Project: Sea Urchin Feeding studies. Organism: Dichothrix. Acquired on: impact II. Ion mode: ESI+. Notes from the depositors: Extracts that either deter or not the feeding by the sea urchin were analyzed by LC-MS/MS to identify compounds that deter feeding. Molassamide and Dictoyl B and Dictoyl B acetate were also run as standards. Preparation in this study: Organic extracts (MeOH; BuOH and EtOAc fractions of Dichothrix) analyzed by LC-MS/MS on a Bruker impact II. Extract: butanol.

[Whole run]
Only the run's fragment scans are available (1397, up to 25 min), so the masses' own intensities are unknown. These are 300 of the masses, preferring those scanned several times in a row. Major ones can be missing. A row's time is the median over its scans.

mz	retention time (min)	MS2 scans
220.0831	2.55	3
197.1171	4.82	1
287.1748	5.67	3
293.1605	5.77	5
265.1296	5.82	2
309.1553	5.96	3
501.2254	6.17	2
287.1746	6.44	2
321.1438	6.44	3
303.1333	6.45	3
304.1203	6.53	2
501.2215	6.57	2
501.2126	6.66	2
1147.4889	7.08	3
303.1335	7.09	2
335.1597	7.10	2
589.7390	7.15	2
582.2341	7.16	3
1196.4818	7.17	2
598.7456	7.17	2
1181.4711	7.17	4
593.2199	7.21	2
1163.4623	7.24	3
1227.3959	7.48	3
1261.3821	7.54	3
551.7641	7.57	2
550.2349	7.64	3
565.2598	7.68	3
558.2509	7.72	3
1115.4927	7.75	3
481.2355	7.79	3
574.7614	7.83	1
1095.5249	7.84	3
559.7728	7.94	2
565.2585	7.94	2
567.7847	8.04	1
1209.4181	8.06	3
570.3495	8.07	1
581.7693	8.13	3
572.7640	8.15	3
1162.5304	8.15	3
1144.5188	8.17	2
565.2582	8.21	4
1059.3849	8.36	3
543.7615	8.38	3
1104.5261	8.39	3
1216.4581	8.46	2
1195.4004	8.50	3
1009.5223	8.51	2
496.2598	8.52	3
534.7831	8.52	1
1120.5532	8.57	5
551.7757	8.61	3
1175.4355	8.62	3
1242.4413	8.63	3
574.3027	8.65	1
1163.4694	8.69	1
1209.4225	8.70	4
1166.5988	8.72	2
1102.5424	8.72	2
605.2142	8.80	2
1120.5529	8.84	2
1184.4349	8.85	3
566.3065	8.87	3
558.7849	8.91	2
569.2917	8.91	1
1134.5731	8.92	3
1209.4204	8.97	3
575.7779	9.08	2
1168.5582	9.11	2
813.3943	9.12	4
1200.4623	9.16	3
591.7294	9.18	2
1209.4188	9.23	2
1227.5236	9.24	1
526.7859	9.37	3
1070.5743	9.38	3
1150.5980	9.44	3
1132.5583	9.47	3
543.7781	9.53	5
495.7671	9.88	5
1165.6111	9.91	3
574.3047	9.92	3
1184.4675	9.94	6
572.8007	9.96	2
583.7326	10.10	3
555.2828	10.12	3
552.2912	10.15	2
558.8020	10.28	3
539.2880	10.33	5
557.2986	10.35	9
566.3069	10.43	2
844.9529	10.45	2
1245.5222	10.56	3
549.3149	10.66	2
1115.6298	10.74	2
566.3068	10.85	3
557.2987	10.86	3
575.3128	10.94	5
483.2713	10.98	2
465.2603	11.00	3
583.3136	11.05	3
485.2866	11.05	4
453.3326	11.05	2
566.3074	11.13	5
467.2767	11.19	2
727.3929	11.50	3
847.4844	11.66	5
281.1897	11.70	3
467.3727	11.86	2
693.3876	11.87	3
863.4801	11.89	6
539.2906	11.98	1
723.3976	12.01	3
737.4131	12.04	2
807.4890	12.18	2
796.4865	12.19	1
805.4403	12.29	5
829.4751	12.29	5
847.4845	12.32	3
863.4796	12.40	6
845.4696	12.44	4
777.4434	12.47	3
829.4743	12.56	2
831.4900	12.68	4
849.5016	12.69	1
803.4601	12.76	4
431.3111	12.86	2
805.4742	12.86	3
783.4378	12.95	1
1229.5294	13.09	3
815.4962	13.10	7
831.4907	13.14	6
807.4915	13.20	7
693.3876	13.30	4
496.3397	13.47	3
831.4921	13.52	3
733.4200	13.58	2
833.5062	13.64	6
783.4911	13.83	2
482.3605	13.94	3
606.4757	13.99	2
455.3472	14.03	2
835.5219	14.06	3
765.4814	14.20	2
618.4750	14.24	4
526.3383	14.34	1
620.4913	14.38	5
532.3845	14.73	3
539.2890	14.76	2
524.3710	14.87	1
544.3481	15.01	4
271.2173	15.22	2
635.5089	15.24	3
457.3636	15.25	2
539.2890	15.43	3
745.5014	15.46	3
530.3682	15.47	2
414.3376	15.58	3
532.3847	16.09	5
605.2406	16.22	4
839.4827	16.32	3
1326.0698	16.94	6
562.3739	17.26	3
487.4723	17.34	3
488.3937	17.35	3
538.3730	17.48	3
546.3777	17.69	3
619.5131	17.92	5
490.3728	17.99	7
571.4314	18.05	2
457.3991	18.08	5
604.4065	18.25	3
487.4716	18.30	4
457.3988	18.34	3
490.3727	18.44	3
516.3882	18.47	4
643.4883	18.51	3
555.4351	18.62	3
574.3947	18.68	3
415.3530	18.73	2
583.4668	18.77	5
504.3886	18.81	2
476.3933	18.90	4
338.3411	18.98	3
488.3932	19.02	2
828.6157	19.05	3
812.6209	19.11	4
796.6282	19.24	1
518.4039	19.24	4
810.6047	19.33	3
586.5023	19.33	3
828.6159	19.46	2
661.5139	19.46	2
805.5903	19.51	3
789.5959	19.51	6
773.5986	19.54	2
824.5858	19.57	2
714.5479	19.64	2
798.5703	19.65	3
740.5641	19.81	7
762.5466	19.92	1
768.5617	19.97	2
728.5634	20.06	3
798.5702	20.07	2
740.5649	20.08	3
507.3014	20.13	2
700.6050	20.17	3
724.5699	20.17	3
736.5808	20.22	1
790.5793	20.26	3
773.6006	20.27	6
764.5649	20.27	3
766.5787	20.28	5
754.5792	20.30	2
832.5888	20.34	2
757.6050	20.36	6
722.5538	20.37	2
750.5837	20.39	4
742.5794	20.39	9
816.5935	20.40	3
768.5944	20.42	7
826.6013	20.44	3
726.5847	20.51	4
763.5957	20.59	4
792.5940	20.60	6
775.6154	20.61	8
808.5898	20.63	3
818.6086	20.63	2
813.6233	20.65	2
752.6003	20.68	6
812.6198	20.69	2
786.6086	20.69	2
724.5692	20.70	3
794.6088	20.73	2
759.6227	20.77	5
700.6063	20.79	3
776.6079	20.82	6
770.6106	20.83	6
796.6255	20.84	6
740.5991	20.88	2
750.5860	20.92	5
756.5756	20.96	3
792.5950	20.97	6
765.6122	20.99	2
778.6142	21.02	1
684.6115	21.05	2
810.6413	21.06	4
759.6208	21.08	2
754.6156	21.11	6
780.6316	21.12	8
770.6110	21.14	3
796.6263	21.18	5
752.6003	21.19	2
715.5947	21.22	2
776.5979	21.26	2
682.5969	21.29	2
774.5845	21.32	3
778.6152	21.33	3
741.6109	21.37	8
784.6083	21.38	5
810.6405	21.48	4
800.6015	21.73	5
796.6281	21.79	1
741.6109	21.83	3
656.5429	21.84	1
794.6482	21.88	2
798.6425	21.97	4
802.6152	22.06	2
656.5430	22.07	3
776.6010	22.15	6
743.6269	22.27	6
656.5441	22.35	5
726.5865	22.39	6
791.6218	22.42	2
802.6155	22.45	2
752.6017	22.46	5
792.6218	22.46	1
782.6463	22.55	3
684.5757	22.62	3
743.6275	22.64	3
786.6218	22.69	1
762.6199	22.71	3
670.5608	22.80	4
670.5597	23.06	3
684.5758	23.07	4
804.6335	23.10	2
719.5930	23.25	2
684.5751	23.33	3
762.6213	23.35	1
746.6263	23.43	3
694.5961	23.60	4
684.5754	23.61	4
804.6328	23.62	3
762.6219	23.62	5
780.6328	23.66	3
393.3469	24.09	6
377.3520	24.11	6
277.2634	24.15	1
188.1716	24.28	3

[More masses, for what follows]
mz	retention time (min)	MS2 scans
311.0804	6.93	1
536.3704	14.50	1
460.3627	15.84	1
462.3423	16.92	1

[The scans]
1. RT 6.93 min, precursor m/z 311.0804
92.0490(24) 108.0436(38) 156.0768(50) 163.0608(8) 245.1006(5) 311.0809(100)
[M+H]+ of C12H14N4O4S; probably Sulfadimethoxine, COc1cc(NS(=O)(=O)c2ccc(N)cc2)nc(OC)n1 or a near isomer.
Structure candidates for C12H14N4O4S [M+H]+, most likely first:
  48% Sulfadimethoxine, COc1cc(NS(=O)(=O)c2ccc(N)cc2)nc(OC)n1
  17% Sulfadoxine, COc1ncnc(NS(=O)(=O)c2ccc(N)cc2)c1OC
  14% sulphamoprine, COc1cc(OC)nc(NS(=O)(=O)c2ccc(N)cc2)n1
  3% COc1cc(NS(=O)(=O)c2ccc(N)cc2)nc(CO)n1 (in silico)
  18% something else
Assigned peaks:
  92.0490: C6H6N+
  108.0436: C6H6NO+
  156.0768: C6H10N3O2+
  163.0608: C7H7N4O+
  311.0809: C12H15N4O4S+ (precursor)

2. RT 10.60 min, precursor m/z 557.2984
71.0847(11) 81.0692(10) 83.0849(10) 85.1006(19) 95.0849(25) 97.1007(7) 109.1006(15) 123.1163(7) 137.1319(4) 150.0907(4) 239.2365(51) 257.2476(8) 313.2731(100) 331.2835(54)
Likely the lipid SQMG 16:0 (C25H48O11S, [M+H]+).
Assigned peaks:
  71.0847: C5H11+
  81.0692: C6H9+
  83.0849: C6H11+
  85.1006: C6H13+
  95.0849: C7H11+
  97.1007: C7H13+
  109.1006: C8H13+
  123.1163: C9H15+
  137.1319: C10H17+
  239.2365: C16H31O+
  257.2476: C16H33O2+
  313.2731: C19H37O3+
  331.2835: C19H39O4+

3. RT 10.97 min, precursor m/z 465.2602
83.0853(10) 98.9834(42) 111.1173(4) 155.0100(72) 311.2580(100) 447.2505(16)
Tentatively the lipid LPG 16:1 (C22H43O9P, [M+H-H2O]+).
Assigned peaks:
  83.0853: C6H11+
  98.9834: H4O4P+
  155.0100: C3H8O5P+
  311.2580: C19H35O3+
  447.2505: C22H40O7P+ (H2O lost)

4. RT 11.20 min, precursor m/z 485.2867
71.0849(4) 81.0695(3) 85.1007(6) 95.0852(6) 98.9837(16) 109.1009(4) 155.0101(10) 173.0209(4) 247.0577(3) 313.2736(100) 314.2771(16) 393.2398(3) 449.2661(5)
Level 3: C22H45O9P | [M+H]+ | LPG 16:0 or isomer.
Assigned peaks:
  109.1009: C8H13+
  155.0101: C3H8O5P+
  173.0209: C3H10O6P+
  247.0577: C6H16O8P+
  313.2736: C19H37O3+
  449.2661: C22H42O7P+ (2 H2O lost)

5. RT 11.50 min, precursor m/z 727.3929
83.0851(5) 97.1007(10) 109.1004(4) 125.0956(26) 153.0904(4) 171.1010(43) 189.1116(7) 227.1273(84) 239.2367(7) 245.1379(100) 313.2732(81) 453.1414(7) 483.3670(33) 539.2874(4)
Tentatively the lipid SQDG 25:1;O2 (C34H62O14S, [M+H]+).
Assigned peaks:
  83.0851: C6H11+
  97.1007: C7H13+
  125.0956: C8H13O+
  153.0904: C9H13O2+
  171.1010: C9H15O3+
  189.1116: C9H17O4+
  227.1273: C12H19O4+
  239.2367: C16H31O+
  245.1379: C12H21O5+
  313.2732: C19H37O3+
  453.1414: C18H29O11S+

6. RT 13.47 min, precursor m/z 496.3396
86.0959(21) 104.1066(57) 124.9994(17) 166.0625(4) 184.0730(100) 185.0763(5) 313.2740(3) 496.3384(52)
Level 3: LPC 16:0 | C24H50NO7P | [M+H]+. The spectrum gives chain length, not branching or attachment site.
Assigned peaks:
  86.0959: C5H12N+
  104.1066: C5H14NO+
  124.9994: C2H6O4P+
  166.0625: C5H13NO3P+
  184.0730: C5H15NO4P+
  496.3384: C24H51NO7P+ (precursor)

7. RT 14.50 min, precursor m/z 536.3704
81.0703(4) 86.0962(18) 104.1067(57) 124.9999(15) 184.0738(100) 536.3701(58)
Lipid: LPC 19:1 (C27H54NO7P, [M+H]+).
Assigned peaks:
  81.0703: C6H9+
  86.0962: C5H12N+
  104.1067: C5H14NO+
  124.9999: C2H6O4P+
  184.0738: C5H15NO4P+
  536.3701: C27H55NO7P+ (precursor)

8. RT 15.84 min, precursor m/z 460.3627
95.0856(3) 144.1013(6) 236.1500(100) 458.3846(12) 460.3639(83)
LDGTS 15:0, C25H49NO6, [M+H]+; lyso-DGTS or lyso-DGTA betaine lipid by its class-specific fragments. Branching and the place of the chain on the backbone are not determined.
Assigned peaks:
  144.1013: C7H14NO2+
  236.1500: C10H22NO5+
  460.3639: C25H50NO6+ (precursor)

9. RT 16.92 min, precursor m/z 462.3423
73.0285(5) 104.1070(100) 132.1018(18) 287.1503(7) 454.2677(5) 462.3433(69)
Tentatively LDGCC 14:0, CCCCCCCCCCCCCC(=O)OCC(O)COC(OCC[N+](C)(C)C)C(=O)[O-] or a related isomer (C24H47NO7, [M+H]+).
Assigned peaks:
  73.0285: C3H5O2+
  104.1070: C5H14NO+
  132.1018: C6H14NO2+
  462.3433: C24H48NO7+ (precursor)

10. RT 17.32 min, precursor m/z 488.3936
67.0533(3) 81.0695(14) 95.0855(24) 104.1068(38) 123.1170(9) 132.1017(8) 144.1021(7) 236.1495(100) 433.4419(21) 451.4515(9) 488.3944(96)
Fragments are those of a lyso-DGTS or lyso-DGTA betaine lipid. Mass fits LDGTS 17:0, C27H53NO6, as [M+H]+. The spectrum gives chain length, not branching or attachment site.
Assigned peaks:
  81.0695: C6H9+
  95.0855: C7H11+
  123.1170: C9H15+
  132.1017: C6H14NO2+
  144.1021: C7H14NO2+
  236.1495: C10H22NO5+
  488.3944: C27H54NO6+ (precursor)

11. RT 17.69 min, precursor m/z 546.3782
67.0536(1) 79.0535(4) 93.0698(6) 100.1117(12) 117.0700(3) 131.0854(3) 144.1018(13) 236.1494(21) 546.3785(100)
Fragments are those of a lyso-DGTS or lyso-DGTA betaine lipid. Mass fits LDGTS 22:6, C32H51NO6, as [M+H]+.
Assigned peaks:
  67.0536: C5H7+
  79.0535: C6H7+
  93.0698: C7H9+
  100.1117: C6H14N+
  117.0700: C9H9+
  131.0854: C10H11+
  144.1018: C7H14NO2+
  236.1494: C10H22NO5+
  546.3785: C32H52NO6+ (precursor)

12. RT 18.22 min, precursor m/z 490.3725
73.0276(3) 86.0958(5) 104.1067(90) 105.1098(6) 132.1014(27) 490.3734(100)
Tentatively LDGCC 16:0, CCCCCCCCCCCCCCCC(=O)OCC(O)COC(OCC[N+](C)(C)C)C(=O)[O-] or a related isomer (C26H51NO7, [M+H]+).
Assigned peaks:
  86.0958: C5H12N+
  104.1067: C5H14NO+
  132.1014: C6H14NO2+
  490.3734: C26H52NO7+ (precursor)

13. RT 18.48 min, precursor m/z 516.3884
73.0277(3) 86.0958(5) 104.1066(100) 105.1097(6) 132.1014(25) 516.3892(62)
Tentatively LDGCC 18:1, CCCCCCCCC=CCCCCCCCC(=O)OCC(O)COC(OCC[N+](C)(C)C)C(=O)[O-] or a related isomer (C28H53NO7, [M+H]+).
Assigned peaks:
  86.0958: C5H12N+
  104.1066: C5H14NO+
  132.1014: C6H14NO2+
  516.3892: C28H54NO7+ (precursor)

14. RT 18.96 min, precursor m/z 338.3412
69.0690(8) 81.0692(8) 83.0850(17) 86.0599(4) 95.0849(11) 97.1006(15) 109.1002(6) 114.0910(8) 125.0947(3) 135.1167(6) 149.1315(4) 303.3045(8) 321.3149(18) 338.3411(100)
Tentative: FA 22:1 amide (C22H43NO, [M+H]+). Belongs to fatty acid amide.
Assigned peaks:
  69.0690: C5H9+
  81.0692: C6H9+
  83.0850: C6H11+
  95.0849: C7H11+
  97.1006: C7H13+
  109.1002: C8H13+
  114.0910: C6H12NO+
  135.1167: C10H15+
  149.1315: C11H17+
  303.3045: C22H39+ (H2O + NH3 lost)
  321.3149: C22H41O+ (NH3 lost)
  338.3411: C22H44NO+ (precursor)

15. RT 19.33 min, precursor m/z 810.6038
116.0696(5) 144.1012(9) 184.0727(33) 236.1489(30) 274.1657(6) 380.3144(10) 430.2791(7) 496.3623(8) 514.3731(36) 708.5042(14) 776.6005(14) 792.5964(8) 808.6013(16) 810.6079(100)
PC 38:4, C46H84NO8P, [M+H]+; phosphatidylcholine by its class-specific fragments.
Assigned peaks:
  116.0696: C5H10NO2+
  144.1012: C7H14NO2+
  184.0727: C5H15NO4P+
  236.1489: C10H22NO5+
  274.1657: C13H24NO5+
  380.3144: C23H42NO3+
  708.5042: C41H73O7P+•

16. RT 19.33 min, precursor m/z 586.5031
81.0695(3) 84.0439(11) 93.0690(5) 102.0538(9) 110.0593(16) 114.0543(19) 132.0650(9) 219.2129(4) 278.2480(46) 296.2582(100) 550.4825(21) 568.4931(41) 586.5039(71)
Tentatively the lipid Cer 34:1;O5 (C34H67NO6, [M+H]+).
Assigned peaks:
  84.0439: C4H6NO+
  93.0690: C7H9+
  102.0538: C4H8NO2+
  110.0593: C6H8NO+
  114.0543: C5H8NO2+
  132.0650: C5H10NO3+
  278.2480: C18H32NO+
  296.2582: C18H34NO2+
  550.4825: C34H64NO4+ (2 H2O lost)
  568.4931: C34H66NO5+ (H2O lost)
  586.5039: C34H68NO6+ (precursor)

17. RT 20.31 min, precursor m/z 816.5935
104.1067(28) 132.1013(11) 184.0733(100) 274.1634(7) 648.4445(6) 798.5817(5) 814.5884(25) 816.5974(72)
[M+H]+ of PC O-40:8, C48H82NO7P (rule-based lipid annotation).
Assigned peaks:
  104.1067: C5H14NO+
  132.1013: C6H14NO2+
  184.0733: C5H15NO4P+
  798.5817: C48H81NO6P+ (H2O lost)
  816.5974: C48H83NO7P+ (precursor)

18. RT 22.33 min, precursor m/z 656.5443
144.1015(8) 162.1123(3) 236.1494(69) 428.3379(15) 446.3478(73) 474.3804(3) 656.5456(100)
Lipid: DGTS 28:0 (C38H73NO7, [M+H]+).
Assigned peaks:
  144.1015: C7H14NO2+
  162.1123: C7H16NO3+
  236.1494: C10H22NO5+
  428.3379: C24H46NO5+
  446.3478: C24H48NO6+
  474.3804: C26H52NO6+
  656.5456: C38H74NO7+ (precursor)

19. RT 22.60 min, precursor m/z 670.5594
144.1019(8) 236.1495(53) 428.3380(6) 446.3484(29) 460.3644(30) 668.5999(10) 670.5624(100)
[M+H]+ of DGTS 29:0, C39H75NO7 (rule-based lipid annotation).
Assigned peaks:
  144.1019: C7H14NO2+
  236.1495: C10H22NO5+
  428.3380: C24H46NO5+
  446.3484: C24H48NO6+
  460.3644: C25H50NO6+
  670.5624: C39H76NO7+ (precursor)

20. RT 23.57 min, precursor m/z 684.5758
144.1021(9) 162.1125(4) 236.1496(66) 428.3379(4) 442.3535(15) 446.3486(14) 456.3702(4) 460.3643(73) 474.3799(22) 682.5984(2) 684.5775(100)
Level 3: DGTS 30:0 | C40H77NO7 | [M+H]+.
Assigned peaks:
  144.1021: C7H14NO2+
  162.1125: C7H16NO3+
  236.1496: C10H22NO5+
  428.3379: C24H46NO5+
  442.3535: C25H48NO5+
  446.3486: C24H48NO6+
  460.3643: C25H50NO6+
  474.3799: C26H52NO6+
  684.5775: C40H78NO7+ (precursor)

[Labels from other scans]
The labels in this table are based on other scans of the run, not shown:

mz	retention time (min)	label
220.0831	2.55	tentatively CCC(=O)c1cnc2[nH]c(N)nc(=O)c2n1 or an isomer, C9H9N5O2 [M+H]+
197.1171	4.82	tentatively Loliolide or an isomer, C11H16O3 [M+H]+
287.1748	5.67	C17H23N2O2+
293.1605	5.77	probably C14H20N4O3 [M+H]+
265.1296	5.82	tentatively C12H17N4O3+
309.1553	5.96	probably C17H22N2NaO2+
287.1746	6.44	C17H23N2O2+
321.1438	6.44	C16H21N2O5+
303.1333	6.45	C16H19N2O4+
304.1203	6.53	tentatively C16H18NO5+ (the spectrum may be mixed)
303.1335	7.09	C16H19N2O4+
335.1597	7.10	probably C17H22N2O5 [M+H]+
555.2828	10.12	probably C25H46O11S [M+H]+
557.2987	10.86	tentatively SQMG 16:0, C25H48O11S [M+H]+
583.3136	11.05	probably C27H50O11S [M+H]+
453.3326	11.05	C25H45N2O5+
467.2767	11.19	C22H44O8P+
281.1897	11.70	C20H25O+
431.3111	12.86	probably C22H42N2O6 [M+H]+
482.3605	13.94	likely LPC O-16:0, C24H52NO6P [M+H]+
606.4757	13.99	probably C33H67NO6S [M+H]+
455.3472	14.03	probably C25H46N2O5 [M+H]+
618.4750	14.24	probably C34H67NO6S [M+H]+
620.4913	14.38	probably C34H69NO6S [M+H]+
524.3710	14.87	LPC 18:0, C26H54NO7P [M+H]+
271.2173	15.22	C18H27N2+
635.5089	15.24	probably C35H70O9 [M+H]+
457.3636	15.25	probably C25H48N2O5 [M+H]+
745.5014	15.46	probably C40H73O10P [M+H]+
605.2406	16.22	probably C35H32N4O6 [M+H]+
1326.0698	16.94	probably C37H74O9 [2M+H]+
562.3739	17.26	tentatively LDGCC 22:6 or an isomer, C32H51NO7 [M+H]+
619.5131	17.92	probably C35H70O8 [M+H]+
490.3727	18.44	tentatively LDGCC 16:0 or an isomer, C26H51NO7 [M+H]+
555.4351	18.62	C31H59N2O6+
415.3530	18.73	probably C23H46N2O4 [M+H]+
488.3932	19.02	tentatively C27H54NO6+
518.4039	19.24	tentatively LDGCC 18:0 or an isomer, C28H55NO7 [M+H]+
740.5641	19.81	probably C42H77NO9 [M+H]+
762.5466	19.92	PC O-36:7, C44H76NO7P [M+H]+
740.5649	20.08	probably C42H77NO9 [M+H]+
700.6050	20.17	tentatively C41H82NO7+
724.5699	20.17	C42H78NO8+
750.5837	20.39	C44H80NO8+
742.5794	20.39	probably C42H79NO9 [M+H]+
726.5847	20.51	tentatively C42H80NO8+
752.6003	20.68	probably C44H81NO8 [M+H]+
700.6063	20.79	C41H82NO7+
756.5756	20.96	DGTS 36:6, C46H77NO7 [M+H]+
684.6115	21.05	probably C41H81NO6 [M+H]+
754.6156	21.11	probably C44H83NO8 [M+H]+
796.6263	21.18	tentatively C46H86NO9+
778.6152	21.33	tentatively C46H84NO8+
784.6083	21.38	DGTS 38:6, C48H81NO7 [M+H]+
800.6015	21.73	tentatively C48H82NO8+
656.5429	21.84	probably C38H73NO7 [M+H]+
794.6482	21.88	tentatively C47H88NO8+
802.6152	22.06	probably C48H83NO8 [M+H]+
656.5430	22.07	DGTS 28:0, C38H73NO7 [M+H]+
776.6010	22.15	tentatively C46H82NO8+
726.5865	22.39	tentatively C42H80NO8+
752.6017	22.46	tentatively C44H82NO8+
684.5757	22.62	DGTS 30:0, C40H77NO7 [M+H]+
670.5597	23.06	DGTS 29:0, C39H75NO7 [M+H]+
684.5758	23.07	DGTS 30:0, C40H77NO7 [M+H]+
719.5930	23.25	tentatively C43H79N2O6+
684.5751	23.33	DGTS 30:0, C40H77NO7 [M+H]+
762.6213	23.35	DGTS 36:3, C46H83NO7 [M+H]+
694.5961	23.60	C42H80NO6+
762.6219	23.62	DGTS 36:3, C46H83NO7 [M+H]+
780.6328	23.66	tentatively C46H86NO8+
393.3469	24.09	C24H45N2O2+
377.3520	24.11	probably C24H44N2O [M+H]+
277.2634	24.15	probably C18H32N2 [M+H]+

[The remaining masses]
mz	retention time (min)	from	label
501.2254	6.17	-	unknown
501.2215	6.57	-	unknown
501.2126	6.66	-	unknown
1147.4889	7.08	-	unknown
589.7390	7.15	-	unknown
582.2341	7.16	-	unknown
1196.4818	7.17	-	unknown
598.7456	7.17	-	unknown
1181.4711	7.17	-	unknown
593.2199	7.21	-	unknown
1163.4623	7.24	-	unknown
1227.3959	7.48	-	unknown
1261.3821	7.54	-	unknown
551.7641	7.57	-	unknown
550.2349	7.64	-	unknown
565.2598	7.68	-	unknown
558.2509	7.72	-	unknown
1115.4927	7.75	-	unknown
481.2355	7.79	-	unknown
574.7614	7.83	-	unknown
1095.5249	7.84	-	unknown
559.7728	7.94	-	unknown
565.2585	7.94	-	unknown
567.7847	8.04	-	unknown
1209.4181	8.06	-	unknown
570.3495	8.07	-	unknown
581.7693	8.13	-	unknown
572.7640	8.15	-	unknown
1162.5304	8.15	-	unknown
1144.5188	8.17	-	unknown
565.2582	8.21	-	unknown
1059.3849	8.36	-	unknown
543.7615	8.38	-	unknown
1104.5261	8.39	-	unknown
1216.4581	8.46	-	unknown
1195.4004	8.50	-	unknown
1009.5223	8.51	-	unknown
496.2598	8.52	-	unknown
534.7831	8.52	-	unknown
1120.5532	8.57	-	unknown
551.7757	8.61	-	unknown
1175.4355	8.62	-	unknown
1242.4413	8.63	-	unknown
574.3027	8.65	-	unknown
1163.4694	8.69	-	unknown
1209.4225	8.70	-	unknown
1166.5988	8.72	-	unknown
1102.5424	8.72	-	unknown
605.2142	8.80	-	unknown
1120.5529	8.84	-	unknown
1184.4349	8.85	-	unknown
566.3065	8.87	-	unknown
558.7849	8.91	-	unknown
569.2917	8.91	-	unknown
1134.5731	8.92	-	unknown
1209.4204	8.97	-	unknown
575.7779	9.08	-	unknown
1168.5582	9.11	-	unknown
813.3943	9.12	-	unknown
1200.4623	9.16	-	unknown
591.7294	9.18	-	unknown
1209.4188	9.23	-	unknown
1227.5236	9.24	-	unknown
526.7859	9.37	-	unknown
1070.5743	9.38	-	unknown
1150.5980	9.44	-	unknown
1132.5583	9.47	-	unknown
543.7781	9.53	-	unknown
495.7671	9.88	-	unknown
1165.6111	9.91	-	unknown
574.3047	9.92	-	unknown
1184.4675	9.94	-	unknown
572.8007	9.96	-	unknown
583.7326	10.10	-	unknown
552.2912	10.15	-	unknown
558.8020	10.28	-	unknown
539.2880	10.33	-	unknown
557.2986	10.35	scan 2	likely SQMG 16:0, C25H48O11S [M+H]+
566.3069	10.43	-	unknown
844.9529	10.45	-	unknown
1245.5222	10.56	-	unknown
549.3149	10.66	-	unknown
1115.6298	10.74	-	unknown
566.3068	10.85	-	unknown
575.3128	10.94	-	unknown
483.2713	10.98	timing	probably [M+H]+ of the molecule that gives 465.2603 (tentatively LPG 16:1)
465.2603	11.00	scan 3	tentatively LPG 16:1, C22H43O9P [M+H-H2O]+
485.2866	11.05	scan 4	tentatively LPG 16:0 or an isomer, C22H45O9P [M+H]+
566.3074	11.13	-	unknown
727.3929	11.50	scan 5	tentatively SQDG 25:1;O2, C34H62O14S [M+H]+
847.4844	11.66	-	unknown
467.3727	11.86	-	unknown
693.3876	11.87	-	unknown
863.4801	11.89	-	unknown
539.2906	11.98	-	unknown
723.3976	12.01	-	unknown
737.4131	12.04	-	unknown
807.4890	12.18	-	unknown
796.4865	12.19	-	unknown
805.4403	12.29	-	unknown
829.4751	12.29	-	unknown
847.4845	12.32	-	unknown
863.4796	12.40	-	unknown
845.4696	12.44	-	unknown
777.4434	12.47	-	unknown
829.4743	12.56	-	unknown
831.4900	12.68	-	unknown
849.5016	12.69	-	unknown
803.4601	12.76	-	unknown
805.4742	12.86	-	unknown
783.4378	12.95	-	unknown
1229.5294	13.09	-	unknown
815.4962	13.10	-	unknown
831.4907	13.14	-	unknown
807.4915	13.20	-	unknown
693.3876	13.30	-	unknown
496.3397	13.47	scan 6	LPC 16:0, C24H50NO7P [M+H]+
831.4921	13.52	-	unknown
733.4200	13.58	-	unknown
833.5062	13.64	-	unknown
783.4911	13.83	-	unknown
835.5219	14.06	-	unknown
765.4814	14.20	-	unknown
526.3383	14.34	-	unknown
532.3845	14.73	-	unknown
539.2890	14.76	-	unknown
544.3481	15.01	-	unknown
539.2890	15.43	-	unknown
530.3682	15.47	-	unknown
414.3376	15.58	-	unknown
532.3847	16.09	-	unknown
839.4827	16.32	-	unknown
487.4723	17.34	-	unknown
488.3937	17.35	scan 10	LDGTS 17:0, C27H53NO6 [M+H]+
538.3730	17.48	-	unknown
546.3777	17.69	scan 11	LDGTS 22:6, C32H51NO6 [M+H]+
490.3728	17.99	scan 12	tentatively LDGCC 16:0 or an isomer, C26H51NO7 [M+H]+
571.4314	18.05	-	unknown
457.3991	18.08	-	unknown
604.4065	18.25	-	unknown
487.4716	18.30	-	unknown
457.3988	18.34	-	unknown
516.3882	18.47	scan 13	tentatively LDGCC 18:1 or an isomer, C28H53NO7 [M+H]+
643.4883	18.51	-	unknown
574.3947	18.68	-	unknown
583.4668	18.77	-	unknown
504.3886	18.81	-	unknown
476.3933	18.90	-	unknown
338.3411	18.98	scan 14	tentatively FA 22:1 amide or an isomer, C22H43NO [M+H]+, usually a lab contaminant
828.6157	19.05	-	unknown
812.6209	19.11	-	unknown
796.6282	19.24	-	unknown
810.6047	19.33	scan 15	PC 38:4, C46H84NO8P [M+H]+
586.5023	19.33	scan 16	tentatively Cer 34:1;O5, C34H67NO6 [M+H]+
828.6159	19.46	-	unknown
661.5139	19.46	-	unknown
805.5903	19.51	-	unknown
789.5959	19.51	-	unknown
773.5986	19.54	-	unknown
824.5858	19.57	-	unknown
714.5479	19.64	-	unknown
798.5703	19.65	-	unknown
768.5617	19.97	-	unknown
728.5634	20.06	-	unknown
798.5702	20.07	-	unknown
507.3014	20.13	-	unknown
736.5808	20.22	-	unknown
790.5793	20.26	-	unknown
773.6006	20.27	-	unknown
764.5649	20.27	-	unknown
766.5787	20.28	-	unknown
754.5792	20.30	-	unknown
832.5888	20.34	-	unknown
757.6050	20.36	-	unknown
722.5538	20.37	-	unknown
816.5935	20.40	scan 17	PC O-40:8, C48H82NO7P [M+H]+
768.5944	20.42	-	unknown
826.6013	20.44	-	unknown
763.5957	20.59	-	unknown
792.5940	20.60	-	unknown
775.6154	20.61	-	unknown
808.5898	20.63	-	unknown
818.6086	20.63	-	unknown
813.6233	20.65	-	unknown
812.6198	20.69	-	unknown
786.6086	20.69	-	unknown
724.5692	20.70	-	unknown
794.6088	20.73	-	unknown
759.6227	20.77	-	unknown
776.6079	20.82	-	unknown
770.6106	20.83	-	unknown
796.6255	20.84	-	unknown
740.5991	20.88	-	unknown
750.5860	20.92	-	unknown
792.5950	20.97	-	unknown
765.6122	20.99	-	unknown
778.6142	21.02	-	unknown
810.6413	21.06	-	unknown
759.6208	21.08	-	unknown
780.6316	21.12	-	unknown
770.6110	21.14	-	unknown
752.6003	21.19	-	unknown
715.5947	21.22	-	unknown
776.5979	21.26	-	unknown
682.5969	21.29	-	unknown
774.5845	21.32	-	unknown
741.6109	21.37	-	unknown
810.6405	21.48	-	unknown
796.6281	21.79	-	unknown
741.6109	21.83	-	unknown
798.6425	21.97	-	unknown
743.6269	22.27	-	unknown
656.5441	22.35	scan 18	DGTS 28:0, C38H73NO7 [M+H]+
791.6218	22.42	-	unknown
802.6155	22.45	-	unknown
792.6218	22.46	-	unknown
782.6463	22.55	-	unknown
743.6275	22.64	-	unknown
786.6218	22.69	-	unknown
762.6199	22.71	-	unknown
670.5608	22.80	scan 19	DGTS 29:0, C39H75NO7 [M+H]+
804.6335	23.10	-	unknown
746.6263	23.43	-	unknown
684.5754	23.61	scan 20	DGTS 30:0, C40H77NO7 [M+H]+
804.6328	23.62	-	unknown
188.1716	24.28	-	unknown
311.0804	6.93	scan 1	likely Sulfadimethoxine or an isomer, C12H14N4O4S [M+H]+, often an added standard
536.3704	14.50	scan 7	LPC 19:1, C27H54NO7P [M+H]+
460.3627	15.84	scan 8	LDGTS 15:0, C25H49NO6 [M+H]+
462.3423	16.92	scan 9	tentatively LDGCC 14:0 or an isomer, C24H47NO7 [M+H]+

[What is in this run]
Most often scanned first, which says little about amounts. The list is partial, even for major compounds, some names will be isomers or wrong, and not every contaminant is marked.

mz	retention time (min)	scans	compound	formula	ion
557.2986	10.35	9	likely SQMG 16:0	C25H48O11S	[M+H]+
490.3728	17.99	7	tentatively LDGCC 16:0 or an isomer	C26H51NO7	[M+H]+
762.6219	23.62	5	DGTS 36:3	C46H83NO7	[M+H]+
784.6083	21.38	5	DGTS 38:6	C48H81NO7	[M+H]+
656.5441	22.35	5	DGTS 28:0	C38H73NO7	[M+H]+
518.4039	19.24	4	tentatively LDGCC 18:0 or an isomer	C28H55NO7	[M+H]+
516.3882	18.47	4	tentatively LDGCC 18:1 or an isomer	C28H53NO7	[M+H]+
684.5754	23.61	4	DGTS 30:0	C40H77NO7	[M+H]+
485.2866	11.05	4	tentatively LPG 16:0 or an isomer	C22H45O9P	[M+H]+
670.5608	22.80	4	DGTS 29:0	C39H75NO7	[M+H]+
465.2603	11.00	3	tentatively LPG 16:1	C22H43O9P	[M+H-H2O]+
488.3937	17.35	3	LDGTS 17:0	C27H53NO6	[M+H]+
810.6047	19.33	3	PC 38:4	C46H84NO8P	[M+H]+
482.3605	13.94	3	likely LPC O-16:0	C24H52NO6P	[M+H]+
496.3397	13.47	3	LPC 16:0	C24H50NO7P	[M+H]+
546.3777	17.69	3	LDGTS 22:6	C32H51NO6	[M+H]+
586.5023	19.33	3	tentatively Cer 34:1;O5	C34H67NO6	[M+H]+
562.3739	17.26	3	tentatively LDGCC 22:6 or an isomer	C32H51NO7	[M+H]+
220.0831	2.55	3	tentatively CCC(=O)c1cnc2[nH]c(N)nc(=O)c2n1 or an isomer	C9H9N5O2	[M+H]+
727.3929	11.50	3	tentatively SQDG 25:1;O2	C34H62O14S	[M+H]+
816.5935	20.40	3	PC O-40:8	C48H82NO7P	[M+H]+
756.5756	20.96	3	DGTS 36:6	C46H77NO7	[M+H]+
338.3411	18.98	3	tentatively FA 22:1 amide or an isomer, usually a lab contaminant	C22H43NO	[M+H]+
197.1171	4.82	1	tentatively Loliolide or an isomer	C11H16O3	[M+H]+
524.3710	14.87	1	LPC 18:0	C26H54NO7P	[M+H]+
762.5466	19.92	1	PC O-36:7	C44H76NO7P	[M+H]+
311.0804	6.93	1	likely Sulfadimethoxine or an isomer, often an added standard	C12H14N4O4S	[M+H]+
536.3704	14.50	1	LPC 19:1	C27H54NO7P	[M+H]+
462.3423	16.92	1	tentatively LDGCC 14:0 or an isomer	C24H47NO7	[M+H]+
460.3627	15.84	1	LDGTS 15:0	C25H49NO6	[M+H]+